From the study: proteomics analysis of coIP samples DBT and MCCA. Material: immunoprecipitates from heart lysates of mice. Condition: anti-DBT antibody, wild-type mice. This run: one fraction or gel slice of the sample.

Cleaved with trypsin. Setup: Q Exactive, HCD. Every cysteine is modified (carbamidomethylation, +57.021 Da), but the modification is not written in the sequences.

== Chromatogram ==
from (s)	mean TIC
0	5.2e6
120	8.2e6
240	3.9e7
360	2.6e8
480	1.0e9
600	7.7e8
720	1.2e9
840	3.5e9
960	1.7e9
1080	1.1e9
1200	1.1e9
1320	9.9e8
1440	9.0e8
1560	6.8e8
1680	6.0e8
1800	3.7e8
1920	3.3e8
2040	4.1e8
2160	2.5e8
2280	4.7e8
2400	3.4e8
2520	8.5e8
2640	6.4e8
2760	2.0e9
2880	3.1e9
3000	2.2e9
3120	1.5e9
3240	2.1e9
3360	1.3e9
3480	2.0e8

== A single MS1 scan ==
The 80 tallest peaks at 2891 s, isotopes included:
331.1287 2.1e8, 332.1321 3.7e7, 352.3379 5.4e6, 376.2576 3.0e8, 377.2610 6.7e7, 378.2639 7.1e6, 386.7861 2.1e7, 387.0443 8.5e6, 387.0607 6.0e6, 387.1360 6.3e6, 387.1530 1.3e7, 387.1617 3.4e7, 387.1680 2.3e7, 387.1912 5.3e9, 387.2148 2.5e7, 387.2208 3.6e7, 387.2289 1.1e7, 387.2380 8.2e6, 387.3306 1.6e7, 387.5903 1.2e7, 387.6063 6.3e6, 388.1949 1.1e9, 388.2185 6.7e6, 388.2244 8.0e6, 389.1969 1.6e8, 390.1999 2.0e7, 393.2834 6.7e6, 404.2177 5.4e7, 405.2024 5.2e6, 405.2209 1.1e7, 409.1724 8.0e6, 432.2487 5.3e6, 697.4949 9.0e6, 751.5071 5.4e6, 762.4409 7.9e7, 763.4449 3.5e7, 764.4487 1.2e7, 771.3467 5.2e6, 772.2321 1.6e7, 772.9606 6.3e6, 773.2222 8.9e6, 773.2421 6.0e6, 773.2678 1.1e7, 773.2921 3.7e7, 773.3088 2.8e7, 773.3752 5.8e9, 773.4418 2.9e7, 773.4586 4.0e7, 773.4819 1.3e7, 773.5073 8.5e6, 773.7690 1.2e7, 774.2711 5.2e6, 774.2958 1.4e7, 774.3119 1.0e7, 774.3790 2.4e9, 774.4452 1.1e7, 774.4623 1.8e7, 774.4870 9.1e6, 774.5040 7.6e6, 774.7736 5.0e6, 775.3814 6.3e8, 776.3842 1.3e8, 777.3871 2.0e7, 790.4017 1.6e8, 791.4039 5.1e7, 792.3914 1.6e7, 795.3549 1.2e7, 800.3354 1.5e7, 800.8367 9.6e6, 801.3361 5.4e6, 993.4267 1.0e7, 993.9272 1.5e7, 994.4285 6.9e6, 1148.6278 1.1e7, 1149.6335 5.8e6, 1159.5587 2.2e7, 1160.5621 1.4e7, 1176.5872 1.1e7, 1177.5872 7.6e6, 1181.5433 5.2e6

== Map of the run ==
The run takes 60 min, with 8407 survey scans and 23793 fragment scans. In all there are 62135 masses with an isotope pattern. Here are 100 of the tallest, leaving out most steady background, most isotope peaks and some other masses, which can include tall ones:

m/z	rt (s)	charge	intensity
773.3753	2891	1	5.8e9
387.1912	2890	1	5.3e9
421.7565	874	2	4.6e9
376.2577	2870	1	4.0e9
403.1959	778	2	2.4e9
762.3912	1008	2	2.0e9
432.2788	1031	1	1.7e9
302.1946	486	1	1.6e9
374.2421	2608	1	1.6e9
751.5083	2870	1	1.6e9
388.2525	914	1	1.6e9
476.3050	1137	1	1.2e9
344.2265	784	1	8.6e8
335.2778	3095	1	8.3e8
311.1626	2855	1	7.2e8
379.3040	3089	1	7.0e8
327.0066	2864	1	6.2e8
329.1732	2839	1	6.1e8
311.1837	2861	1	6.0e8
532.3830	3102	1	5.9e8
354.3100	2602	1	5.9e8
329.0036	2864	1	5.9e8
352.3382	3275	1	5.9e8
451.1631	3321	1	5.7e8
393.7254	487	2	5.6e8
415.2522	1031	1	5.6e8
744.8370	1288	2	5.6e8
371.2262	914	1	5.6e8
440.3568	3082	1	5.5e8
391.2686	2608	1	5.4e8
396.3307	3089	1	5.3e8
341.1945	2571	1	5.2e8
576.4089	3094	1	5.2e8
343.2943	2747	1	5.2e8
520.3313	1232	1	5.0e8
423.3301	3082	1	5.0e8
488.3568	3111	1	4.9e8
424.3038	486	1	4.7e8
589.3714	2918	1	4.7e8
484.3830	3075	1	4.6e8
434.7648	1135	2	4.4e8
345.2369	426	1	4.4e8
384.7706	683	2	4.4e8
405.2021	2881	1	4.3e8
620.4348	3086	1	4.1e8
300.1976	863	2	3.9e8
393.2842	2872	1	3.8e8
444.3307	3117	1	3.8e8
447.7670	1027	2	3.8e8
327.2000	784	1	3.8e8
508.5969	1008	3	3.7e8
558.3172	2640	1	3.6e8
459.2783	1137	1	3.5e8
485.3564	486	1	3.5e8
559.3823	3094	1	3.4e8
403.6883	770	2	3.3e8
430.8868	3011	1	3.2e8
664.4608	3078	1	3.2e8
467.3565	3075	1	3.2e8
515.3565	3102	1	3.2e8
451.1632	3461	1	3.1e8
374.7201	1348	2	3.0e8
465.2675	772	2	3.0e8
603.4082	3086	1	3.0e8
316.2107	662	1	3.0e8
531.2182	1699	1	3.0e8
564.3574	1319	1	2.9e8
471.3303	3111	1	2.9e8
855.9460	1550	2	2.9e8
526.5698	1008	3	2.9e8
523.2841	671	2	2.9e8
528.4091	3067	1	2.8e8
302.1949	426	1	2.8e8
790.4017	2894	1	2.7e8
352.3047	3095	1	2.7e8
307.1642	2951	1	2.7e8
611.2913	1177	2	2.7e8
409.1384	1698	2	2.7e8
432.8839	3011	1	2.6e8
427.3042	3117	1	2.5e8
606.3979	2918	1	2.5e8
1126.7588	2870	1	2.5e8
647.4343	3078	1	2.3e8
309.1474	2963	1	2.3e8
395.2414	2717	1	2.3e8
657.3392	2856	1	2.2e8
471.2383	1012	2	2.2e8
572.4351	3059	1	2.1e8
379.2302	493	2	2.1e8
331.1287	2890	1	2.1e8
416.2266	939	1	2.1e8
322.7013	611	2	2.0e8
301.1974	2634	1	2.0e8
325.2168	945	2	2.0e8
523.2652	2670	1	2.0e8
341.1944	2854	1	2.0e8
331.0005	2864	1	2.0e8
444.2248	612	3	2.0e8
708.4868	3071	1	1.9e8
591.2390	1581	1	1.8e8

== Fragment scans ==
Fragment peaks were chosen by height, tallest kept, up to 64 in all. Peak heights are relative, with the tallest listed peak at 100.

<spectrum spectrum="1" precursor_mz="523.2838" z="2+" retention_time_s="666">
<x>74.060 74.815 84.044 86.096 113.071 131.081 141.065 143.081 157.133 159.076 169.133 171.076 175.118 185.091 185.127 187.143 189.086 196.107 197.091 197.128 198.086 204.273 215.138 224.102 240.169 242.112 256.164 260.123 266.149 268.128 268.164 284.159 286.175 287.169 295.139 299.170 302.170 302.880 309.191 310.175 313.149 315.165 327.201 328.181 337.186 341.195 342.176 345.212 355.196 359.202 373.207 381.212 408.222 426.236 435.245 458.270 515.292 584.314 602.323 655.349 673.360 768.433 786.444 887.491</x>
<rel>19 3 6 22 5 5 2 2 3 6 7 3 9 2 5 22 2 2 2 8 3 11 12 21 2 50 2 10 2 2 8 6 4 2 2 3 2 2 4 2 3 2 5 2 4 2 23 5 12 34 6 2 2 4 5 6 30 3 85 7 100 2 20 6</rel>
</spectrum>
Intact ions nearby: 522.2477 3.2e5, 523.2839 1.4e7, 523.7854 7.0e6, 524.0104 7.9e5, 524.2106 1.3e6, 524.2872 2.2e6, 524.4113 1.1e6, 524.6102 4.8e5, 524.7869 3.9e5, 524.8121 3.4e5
Best candidate: ASTLASGVPSR, probability 0.99
Ion assignments: [(74.060, "imm(T)"), (86.096, "imm(L/I)"), (131.081, "a2"), (141.065, "b2-H2O"), (157.133, "internal-LA-CO"), (159.076, "b2"), (169.133, "internal-VP-CO"), (171.076, "internal-ST-H2O"), (175.118, "y1"), (185.091, "internal-PS"), (185.127, "internal-LA"), (187.143, "internal-TL-CO"), (189.086, "internal-ST"), (197.128, "internal-VP"), (215.138, "internal-TL"), (242.112, "b3-H2O"), (260.123, "b3"), (266.149, "internal-VPS-H2O"), (268.164, "internal-TLA-H2O"), (284.159, "internal-VPS"), (286.175, "internal-TLA"), (302.170, "internal-STL"), (315.165, "internal-ASGV"), (328.181, "y7-H2O 2+"), (337.186, "y7 2+"), (341.195, "y3-H2O"), (342.176, "y3-NH3"), (345.212, "a4"), (355.196, "b4-H2O"), (359.202, "y3"), (373.207, "b4"), (426.236, "b5-H2O"), (435.245, "y9-H2O 2+"), (458.270, "y4"), (515.292, "y5"), (584.314, "y6-H2O"), (602.323, "y6"), (655.349, "y7-H2O"), (673.360, "y7"), (768.433, "y8-H2O"), (786.444, "y8"), (887.491, "y9")]

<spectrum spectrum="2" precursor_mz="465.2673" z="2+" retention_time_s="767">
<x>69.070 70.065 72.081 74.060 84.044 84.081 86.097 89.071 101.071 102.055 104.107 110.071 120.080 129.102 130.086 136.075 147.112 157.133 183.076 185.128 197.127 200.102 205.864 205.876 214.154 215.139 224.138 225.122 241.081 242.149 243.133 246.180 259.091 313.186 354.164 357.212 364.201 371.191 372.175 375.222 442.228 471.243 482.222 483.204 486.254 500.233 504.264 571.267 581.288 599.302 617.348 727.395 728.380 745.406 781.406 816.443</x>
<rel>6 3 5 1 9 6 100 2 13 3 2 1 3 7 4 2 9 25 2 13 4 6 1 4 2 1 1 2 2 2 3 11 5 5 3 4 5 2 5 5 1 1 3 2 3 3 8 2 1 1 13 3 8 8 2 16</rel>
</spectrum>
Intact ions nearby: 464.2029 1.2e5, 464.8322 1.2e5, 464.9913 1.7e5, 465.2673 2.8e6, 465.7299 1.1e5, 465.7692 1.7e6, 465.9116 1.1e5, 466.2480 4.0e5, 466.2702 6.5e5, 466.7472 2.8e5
Best candidate: IAQLEEVK, probability 0.99
Ion assignments: [(72.081, "imm(V)"), (84.044, "imm(E-H2O)"), (84.081, "imm(K-NH3)"), (86.097, "imm(L/I)"), (101.071, "imm(Q)"), (102.055, "imm(E)"), (129.102, "y1-H2O"), (130.086, "y1-NH3"), (147.112, "y1"), (157.133, "a2"), (185.128, "b2"), (200.102, "internal-AQ"), (214.154, "internal-QL-CO"), (215.139, "internal-LE-CO"), (225.122, "internal-LE-H2O"), (241.081, "internal-EE-H2O"), (242.149, "internal-QL"), (243.133, "internal-LE"), (246.180, "y2"), (259.091, "internal-EE"), (313.186, "b3"), (354.164, "internal-LEE-H2O"), (357.212, "y3-H2O"), (364.201, "y6-H2O 2+"), (371.191, "internal-QLE"), (372.175, "internal-LEE"), (375.222, "y3"), (442.228, "internal-AQLE"), (471.243, "internal-LEEV"), (486.254, "y4-H2O"), (500.233, "internal-QLEE"), (504.264, "y4"), (617.348, "y5"), (727.395, "y6-H2O"), (728.380, "y6-NH3"), (745.406, "y6"), (816.443, "y7")]

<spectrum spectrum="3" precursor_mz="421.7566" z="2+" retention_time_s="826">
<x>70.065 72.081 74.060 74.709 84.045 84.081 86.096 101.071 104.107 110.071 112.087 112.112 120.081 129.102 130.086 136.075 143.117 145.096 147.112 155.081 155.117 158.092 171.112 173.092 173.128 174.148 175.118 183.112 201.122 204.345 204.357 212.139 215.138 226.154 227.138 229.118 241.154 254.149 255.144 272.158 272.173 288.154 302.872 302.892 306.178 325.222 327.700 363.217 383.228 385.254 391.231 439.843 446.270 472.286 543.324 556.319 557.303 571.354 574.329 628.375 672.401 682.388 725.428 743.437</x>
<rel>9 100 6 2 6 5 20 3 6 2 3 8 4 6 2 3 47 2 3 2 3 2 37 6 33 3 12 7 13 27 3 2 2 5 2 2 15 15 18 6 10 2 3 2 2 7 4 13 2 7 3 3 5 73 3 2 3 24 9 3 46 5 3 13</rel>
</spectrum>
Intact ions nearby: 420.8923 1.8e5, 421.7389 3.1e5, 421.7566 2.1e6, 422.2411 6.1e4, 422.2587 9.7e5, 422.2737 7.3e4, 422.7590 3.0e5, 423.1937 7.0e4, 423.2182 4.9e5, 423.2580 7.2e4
Best candidate: VATVSLPR, probability 0.99
Ion assignments: [(70.065, "imm(P)"), (72.081, "imm(V)"), (74.060, "imm(T)"), (86.096, "imm(L/I)"), (112.087, "imm(R-NH3)"), (143.117, "a2"), (145.096, "internal-AT-CO"), (155.081, "internal-AT-H2O"), (158.092, "y1-NH3"), (171.112, "b2"), (173.092, "internal-AT"), (173.128, "internal-TV-CO"), (175.118, "y1"), (183.112, "internal-TV-H2O"), (201.122, "internal-TV"), (254.149, "b3-H2O"), (255.144, "y2-NH3"), (272.158, "b3"), (272.173, "y2"), (288.154, "internal-TVS"), (327.700, "y6-H2O 2+"), (363.217, "y7-H2O 2+"), (385.254, "y3"), (472.286, "y4"), (571.354, "y5"), (672.401, "y6"), (725.428, "y7-H2O"), (743.437, "y7")]

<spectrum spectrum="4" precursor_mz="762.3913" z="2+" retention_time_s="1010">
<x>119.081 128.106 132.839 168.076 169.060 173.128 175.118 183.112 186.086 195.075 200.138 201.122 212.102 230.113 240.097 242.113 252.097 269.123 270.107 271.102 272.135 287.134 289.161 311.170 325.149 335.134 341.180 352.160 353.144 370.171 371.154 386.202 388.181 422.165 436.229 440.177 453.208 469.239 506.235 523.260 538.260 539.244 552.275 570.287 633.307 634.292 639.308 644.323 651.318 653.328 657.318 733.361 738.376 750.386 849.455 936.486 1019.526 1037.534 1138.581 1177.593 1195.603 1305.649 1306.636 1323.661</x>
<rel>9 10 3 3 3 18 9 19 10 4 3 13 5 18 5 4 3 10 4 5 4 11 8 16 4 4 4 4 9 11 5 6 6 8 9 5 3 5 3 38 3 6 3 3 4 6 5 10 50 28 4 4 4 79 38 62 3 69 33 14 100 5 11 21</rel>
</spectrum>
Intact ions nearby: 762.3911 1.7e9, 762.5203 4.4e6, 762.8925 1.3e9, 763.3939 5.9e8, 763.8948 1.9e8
Best candidate: VTQGTTSVVQSFNR, probability 0.99
Ion assignments: [(173.128, "a2"), (175.118, "y1"), (183.112, "b2-H2O"), (186.086, "internal-QG"), (201.122, "b2"), (212.102, "internal-TQ-H2O"), (230.113, "internal-TQ"), (269.123, "internal-TQG-H2O"), (272.135, "y2-NH3"), (287.134, "internal-TQG"), (289.161, "y2"), (311.170, "b3-H2O"), (386.202, "b4"), (388.181, "internal-TQGT"), (436.229, "y3"), (469.239, "b5-H2O"), (506.235, "y4-NH3"), (523.260, "y4"), (570.287, "b6-H2O"), (633.307, "y5-H2O"), (634.292, "y5-NH3"), (651.318, "y5"), (653.328, "y12-H2O 2+"), (657.318, "b7-H2O"), (733.361, "y6-NH3"), (750.386, "y6"), (849.455, "y7"), (936.486, "y8"), (1019.526, "y9-H2O"), (1037.534, "y9"), (1138.581, "y10"), (1177.593, "y11-H2O"), (1195.603, "y11"), (1305.649, "y12-H2O"), (1306.636, "y12-NH3"), (1323.661, "y12")]

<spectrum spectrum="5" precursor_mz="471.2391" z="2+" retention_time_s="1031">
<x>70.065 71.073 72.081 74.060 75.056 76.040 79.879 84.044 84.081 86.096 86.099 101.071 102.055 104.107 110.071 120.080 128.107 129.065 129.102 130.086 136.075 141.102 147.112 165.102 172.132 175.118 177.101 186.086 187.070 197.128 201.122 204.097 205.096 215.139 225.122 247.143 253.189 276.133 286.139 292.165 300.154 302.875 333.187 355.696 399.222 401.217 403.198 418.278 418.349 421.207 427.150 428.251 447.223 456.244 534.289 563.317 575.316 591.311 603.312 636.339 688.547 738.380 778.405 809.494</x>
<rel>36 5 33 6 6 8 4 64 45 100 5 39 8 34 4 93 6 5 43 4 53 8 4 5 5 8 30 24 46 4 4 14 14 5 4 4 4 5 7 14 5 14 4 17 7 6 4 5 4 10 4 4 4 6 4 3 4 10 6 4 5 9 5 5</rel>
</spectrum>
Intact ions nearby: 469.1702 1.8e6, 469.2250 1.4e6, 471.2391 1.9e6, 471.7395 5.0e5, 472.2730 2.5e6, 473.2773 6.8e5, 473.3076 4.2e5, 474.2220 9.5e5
Best candidate: YKELGFQG, probability 0.99
Ion assignments: [(76.040, "y1"), (84.044, "imm(E-H2O)"), (84.081, "imm(K-NH3)"), (86.096, "imm(L/I)"), (101.071, "imm(Q)"), (102.055, "imm(E)"), (120.080, "imm(F)"), (136.075, "imm(Y)"), (186.086, "y2-H2O"), (187.070, "y2-NH3"), (204.097, "y2"), (292.165, "b2"), (300.154, "internal-ELG"), (403.198, "b3-H2O"), (421.207, "b3"), (428.251, "internal-KELG"), (447.223, "internal-ELGF"), (534.289, "b4"), (563.317, "a5"), (591.311, "b5"), (738.380, "b6"), (778.405, "y7")]

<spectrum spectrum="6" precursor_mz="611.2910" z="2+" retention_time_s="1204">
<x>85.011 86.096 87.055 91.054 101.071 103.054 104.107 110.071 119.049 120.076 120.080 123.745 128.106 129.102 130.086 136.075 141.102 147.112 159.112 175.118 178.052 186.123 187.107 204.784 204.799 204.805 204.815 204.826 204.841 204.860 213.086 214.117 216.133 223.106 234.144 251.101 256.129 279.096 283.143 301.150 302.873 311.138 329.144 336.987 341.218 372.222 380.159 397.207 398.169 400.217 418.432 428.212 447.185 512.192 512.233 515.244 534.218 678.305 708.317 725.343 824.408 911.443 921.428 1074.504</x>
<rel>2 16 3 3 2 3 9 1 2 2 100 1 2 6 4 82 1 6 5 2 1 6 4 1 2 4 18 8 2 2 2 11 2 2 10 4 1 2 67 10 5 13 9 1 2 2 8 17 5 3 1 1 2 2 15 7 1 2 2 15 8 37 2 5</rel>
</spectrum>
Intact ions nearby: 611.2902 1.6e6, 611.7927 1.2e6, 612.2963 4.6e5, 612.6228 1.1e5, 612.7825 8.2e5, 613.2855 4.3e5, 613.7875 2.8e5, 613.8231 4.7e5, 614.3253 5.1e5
Best candidate: FYSVNVDYSK, probability 0.99
Ion assignments: [(87.055, "imm(N)"), (120.080, "imm(F)"), (129.102, "y1-H2O"), (130.086, "y1-NH3"), (136.075, "imm(Y)"), (147.112, "y1"), (159.112, "internal-SV-CO"), (186.123, "internal-VN-CO"), (187.107, "internal-SV"), (214.117, "internal-VN"), (216.133, "y2-H2O"), (223.106, "internal-YS-CO"), (234.144, "y2"), (251.101, "internal-YS"), (279.096, "internal-DY"), (283.143, "a2"), (301.150, "internal-SVN"), (311.138, "b2"), (329.144, "internal-NVD"), (380.159, "b3-H2O"), (397.207, "y3"), (398.169, "b3"), (400.217, "internal-SVNV"), (428.212, "internal-VNVD"), (512.233, "y4"), (708.317, "y6-NH3"), (725.343, "y6"), (824.408, "y7"), (911.443, "y8"), (1074.504, "y9")]

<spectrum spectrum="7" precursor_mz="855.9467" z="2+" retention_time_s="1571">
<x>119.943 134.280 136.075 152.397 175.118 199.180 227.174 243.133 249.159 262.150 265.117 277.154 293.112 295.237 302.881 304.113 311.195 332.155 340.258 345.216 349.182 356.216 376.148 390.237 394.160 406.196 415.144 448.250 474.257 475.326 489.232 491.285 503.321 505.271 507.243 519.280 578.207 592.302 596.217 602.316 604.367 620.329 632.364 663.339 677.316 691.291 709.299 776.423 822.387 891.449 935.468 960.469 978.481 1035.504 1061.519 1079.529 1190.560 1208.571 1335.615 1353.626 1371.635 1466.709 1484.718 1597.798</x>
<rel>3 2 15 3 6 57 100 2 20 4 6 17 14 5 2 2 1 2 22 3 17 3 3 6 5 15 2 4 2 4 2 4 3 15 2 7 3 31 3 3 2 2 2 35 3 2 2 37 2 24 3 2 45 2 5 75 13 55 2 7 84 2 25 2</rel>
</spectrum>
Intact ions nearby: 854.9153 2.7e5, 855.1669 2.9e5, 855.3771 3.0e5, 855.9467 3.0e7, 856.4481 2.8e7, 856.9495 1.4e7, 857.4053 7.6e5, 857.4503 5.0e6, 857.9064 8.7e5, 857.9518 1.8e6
Best candidate: LLIYSTSNLNSGVSSR, probability 0.75
Ion assignments: [(136.075, "imm(Y)"), (175.118, "y1"), (199.180, "a2"), (227.174, "b2"), (249.159, "internal-IY-CO"), (262.150, "y2"), (277.154, "internal-IY"), (332.155, "y3-NH3"), (340.258, "b3"), (349.182, "y3"), (390.237, "internal-LIY"), (448.250, "y4"), (475.326, "a4"), (503.321, "b4"), (505.271, "y5"), (592.302, "y6"), (677.316, "y13-H2O 2+"), (1190.560, "y12-H2O"), (1208.571, "y12"), (1353.626, "y13-H2O"), (1371.635, "y13"), (1466.709, "y14-H2O"), (1484.718, "y14"), (1597.798, "y15")]

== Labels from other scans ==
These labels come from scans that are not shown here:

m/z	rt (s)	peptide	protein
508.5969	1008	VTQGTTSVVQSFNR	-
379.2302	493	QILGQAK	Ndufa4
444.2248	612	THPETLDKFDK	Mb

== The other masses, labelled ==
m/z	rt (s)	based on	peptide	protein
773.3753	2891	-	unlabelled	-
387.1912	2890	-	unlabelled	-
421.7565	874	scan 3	VATVSLPR	Trypsin (P00761) of Sus scrofa, a contaminant
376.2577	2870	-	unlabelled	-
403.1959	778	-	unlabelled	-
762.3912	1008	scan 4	VTQGTTSVVQSFNR	-
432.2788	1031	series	probably an ethoxylated polymer, one of a series 44.026 Da apart in neutral mass	-
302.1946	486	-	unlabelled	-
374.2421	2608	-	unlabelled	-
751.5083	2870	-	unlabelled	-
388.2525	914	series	probably an ethoxylated polymer, one of a series 44.026 Da apart in neutral mass	-
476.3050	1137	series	probably an ethoxylated polymer, one of a series 44.026 Da apart in neutral mass	-
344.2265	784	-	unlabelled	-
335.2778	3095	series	probably an ethoxylated polymer, one of a series 44.026 Da apart in neutral mass	-
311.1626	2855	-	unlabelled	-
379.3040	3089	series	probably an ethoxylated polymer, one of a series 44.026 Da apart in neutral mass	-
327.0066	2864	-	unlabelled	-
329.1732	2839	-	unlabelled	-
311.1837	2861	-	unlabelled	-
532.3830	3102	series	probably an ethoxylated polymer, one of a series 44.026 Da apart in neutral mass	-
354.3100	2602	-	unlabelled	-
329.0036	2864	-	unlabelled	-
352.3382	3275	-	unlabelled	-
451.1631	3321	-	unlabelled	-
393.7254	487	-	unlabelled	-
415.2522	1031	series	probably an ethoxylated polymer, one of a series 44.026 Da apart in neutral mass	-
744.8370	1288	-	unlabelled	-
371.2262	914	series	probably an ethoxylated polymer, one of a series 44.026 Da apart in neutral mass	-
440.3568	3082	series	probably an ethoxylated polymer, one of a series 44.026 Da apart in neutral mass	-
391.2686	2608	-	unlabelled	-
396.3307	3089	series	probably an ethoxylated polymer, one of a series 44.026 Da apart in neutral mass	-
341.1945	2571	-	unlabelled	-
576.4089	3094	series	probably an ethoxylated polymer, one of a series 44.026 Da apart in neutral mass	-
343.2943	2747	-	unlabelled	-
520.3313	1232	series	probably an ethoxylated polymer, one of a series 44.026 Da apart in neutral mass	-
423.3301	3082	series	probably an ethoxylated polymer, one of a series 44.026 Da apart in neutral mass	-
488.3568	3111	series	probably an ethoxylated polymer, one of a series 44.026 Da apart in neutral mass	-
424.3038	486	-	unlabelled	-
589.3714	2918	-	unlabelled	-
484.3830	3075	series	probably an ethoxylated polymer, one of a series 44.026 Da apart in neutral mass	-
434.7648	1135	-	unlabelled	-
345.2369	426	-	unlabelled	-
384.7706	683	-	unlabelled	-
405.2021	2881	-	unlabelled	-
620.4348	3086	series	probably an ethoxylated polymer, one of a series 44.026 Da apart in neutral mass	-
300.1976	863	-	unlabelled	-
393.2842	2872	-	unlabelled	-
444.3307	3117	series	probably an ethoxylated polymer, one of a series 44.026 Da apart in neutral mass	-
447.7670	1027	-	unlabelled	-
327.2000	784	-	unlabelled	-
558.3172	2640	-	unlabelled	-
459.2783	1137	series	probably an ethoxylated polymer, one of a series 44.026 Da apart in neutral mass	-
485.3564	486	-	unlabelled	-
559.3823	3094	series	probably an ethoxylated polymer, one of a series 44.026 Da apart in neutral mass	-
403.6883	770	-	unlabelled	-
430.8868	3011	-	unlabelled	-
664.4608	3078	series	probably an ethoxylated polymer, one of a series 44.026 Da apart in neutral mass	-
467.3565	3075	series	probably an ethoxylated polymer, one of a series 44.026 Da apart in neutral mass	-
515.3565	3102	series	probably an ethoxylated polymer, one of a series 44.026 Da apart in neutral mass	-
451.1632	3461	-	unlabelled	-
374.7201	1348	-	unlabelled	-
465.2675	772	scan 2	IAQLEEVK	Atp5pb
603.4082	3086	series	probably an ethoxylated polymer, one of a series 44.026 Da apart in neutral mass	-
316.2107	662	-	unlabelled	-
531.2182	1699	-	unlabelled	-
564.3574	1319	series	probably an ethoxylated polymer, one of a series 44.026 Da apart in neutral mass	-
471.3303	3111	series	probably an ethoxylated polymer, one of a series 44.026 Da apart in neutral mass	-
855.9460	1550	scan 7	LLIYSTSNLNSGVSSR (uncertain)	-
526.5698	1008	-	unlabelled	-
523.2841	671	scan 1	ASTLASGVPSR	-
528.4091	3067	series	probably an ethoxylated polymer, one of a series 44.026 Da apart in neutral mass	-
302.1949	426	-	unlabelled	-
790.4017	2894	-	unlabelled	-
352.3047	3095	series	probably an ethoxylated polymer, one of a series 44.026 Da apart in neutral mass	-
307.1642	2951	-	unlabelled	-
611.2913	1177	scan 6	FYSVNVDYSK	Ndufa4
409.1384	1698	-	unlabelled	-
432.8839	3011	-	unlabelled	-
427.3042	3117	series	probably an ethoxylated polymer, one of a series 44.026 Da apart in neutral mass	-
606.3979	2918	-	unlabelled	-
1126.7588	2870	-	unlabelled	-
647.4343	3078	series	probably an ethoxylated polymer, one of a series 44.026 Da apart in neutral mass	-
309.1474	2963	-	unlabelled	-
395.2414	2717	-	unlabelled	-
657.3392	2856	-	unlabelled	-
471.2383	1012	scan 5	YKELGFQG	Mb
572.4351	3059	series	probably an ethoxylated polymer, one of a series 44.026 Da apart in neutral mass	-
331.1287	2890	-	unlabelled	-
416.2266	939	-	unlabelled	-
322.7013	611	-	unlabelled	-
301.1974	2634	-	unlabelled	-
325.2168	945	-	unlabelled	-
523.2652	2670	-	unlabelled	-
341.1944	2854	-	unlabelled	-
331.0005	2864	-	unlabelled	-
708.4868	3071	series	probably an ethoxylated polymer, one of a series 44.026 Da apart in neutral mass	-
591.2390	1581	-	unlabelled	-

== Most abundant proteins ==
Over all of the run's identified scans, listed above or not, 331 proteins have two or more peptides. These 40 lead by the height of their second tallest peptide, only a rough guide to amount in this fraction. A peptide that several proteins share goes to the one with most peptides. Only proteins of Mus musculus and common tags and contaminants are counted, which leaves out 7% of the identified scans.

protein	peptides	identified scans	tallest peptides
Cytochrome c oxidase subunit NDUFA4 (Ndufa4, Q62425)	13	77	2.7e8 2.1e8 1.7e8
Myoglobin (Mb, P04247)	21	87	2.2e8 2.0e8 8.8e7
Hemoglobin subunit alpha (Hba, P01942)	12	57	9.4e7 9.0e7 7.8e7
Trypsin (P00761, Sus scrofa), a common contaminant	9	96	4.6e9 7.7e7 1.3e7
Alpha-crystallin B chain (Cryab, P23927)	16	53	7.4e7 6.9e7 5.8e7
Hemoglobin subunit beta-1 (Hbb-b1, P02088)	19	85	7.5e7 6.5e7 6.4e7
ATP synthase peripheral stalk subunit OSCP, mitochondrial (Atp5po, Q9DB20)	15	66	6.6e7 6.4e7 6.0e7
ATP synthase peripheral stalk subunit b, mitochondrial (Atp5pb, Q9CQQ7)	21	79	3.0e8 6.3e7 5.7e7
Keratin, type II cytoskeletal 1 (KRT1, P04264, Homo sapiens), a common contaminant	43	94	6.2e7 4.4e7 3.7e7
Keratin, type I cytoskeletal 10 (KRT10, P13645, Homo sapiens), a common contaminant	37	83	9.8e7 4.2e7 3.8e7
Albumin (ALB, P02769, Bos taurus), a common contaminant	40	87	4.2e7 3.5e7 2.7e7
Immunoglobulin G-binding protein G (spg, P06654, Streptococcus sp.), a common contaminant	11	50	5.1e7 3.4e7 1.1e7
ADP/ATP translocase 1 (Slc25a4, P48962)	23	42	3.8e7 3.4e7 2.5e7
Mitochondrial pyruvate carrier 1 (Mpc1, P63030)	5	8	4.3e7 3.2e7 5.0e6
Immunoglobulin kappa constant (Igkc, P01837)	6	17	4.0e7 3.1e7 5.9e6
Cytochrome b-c1 complex subunit 8 (Uqcrq, Q9CQ69)	7	17	5.6e7 2.8e7 2.7e7
ATP synthase peripheral stalk subunit d, mitochondrial (Atp5pd, Q9DCX2)	12	30	3.9e7 2.7e7 2.2e7
Keratin, type II cytoskeletal 2 epidermal (KRT2, P35908, Homo sapiens), a common contaminant	26	34	4.0e7 2.5e7 2.3e7
Fatty acid-binding protein, heart (Fabp3, P11404)	7	22	6.4e7 2.4e7 2.2e7
Histone H3.3 (H3-3a, P84244) (or a close relative)	2	3	3.1e7 2.3e7
Cysteine and glycine-rich protein 3 (Csrp3, P50462)	11	31	3.2e7 2.1e7 2.0e7
Ras-related protein Rab-1A (Rab1a, P62821)	11	17	2.5e7 2.0e7 1.9e7
Lipoamide acyltransferase component of branched-chain alpha-keto acid dehydrogenase complex, mitochondrial (Dbt, P53395)	22	45	2.9e7 1.7e7 8.8e6
ATP synthase F(1) complex subunit delta, mitochondrial (Atp5f1d, Q9D3D9)	2	4	4.0e7 1.7e7
Mitochondrial pyruvate carrier 2 (Mpc2, Q9D023)	8	27	2.2e7 1.6e7 1.1e7
Peroxiredoxin-1 (Prdx1, P35700)	10	22	3.1e7 1.6e7 1.4e7
Small ribosomal subunit protein mS26 (Mrps26, Q80ZS3)	10	21	1.7e7 1.6e7 6.5e6
Thioredoxin-dependent peroxide reductase, mitochondrial (Prdx3, P20108)	8	16	4.3e7 1.6e7 8.8e6
Keratin, type I cytoskeletal 9 (KRT9, P35527, Homo sapiens), a common contaminant	21	36	1.7e7 1.4e7 1.3e7
Histone H4 (H4c1, P62806)	5	15	1.7e7 1.4e7 1.3e7
Histone H2A type 2-A (Hist2h2aa1, Q6GSS7) (or a close relative)	4	7	2.7e7 1.4e7 2.2e6
ATP synthase F(0) complex subunit e, mitochondrial (Atp5me, Q06185)	7	15	1.7e7 1.3e7 9.5e6
Small ribosomal subunit protein bS16m (Mrps16, Q9CPX7)	7	10	1.7e7 1.3e7 3.6e6
Adenylate kinase isoenzyme 1 (Ak1, Q9R0Y5)	11	24	3.0e7 1.2e7 7.3e6
Cytochrome b-c1 complex subunit Rieske, mitochondrial (Uqcrfs1, Q9CR68)	10	16	1.9e7 1.2e7 1.2e7
Cytochrome c oxidase subunit 2 (Mtco2, P00405)	5	10	2.7e7 1.1e7 1.1e7
Hemoglobin subunit beta-2 (Hbb-b2, P02089)	6	14	1.3e7 1.0e7 5.2e6
Small ribosomal subunit protein bS6m (Mrps6, P58064)	8	10	1.1e7 1.0e7 9.6e6
Superoxide dismutase [Mn], mitochondrial (Sod2, P09671)	6	8	1.4e7 1.0e7 9.1e6
Peroxiredoxin-2 (Prdx2, Q61171)	8	14	2.6e7 9.5e6 9.1e6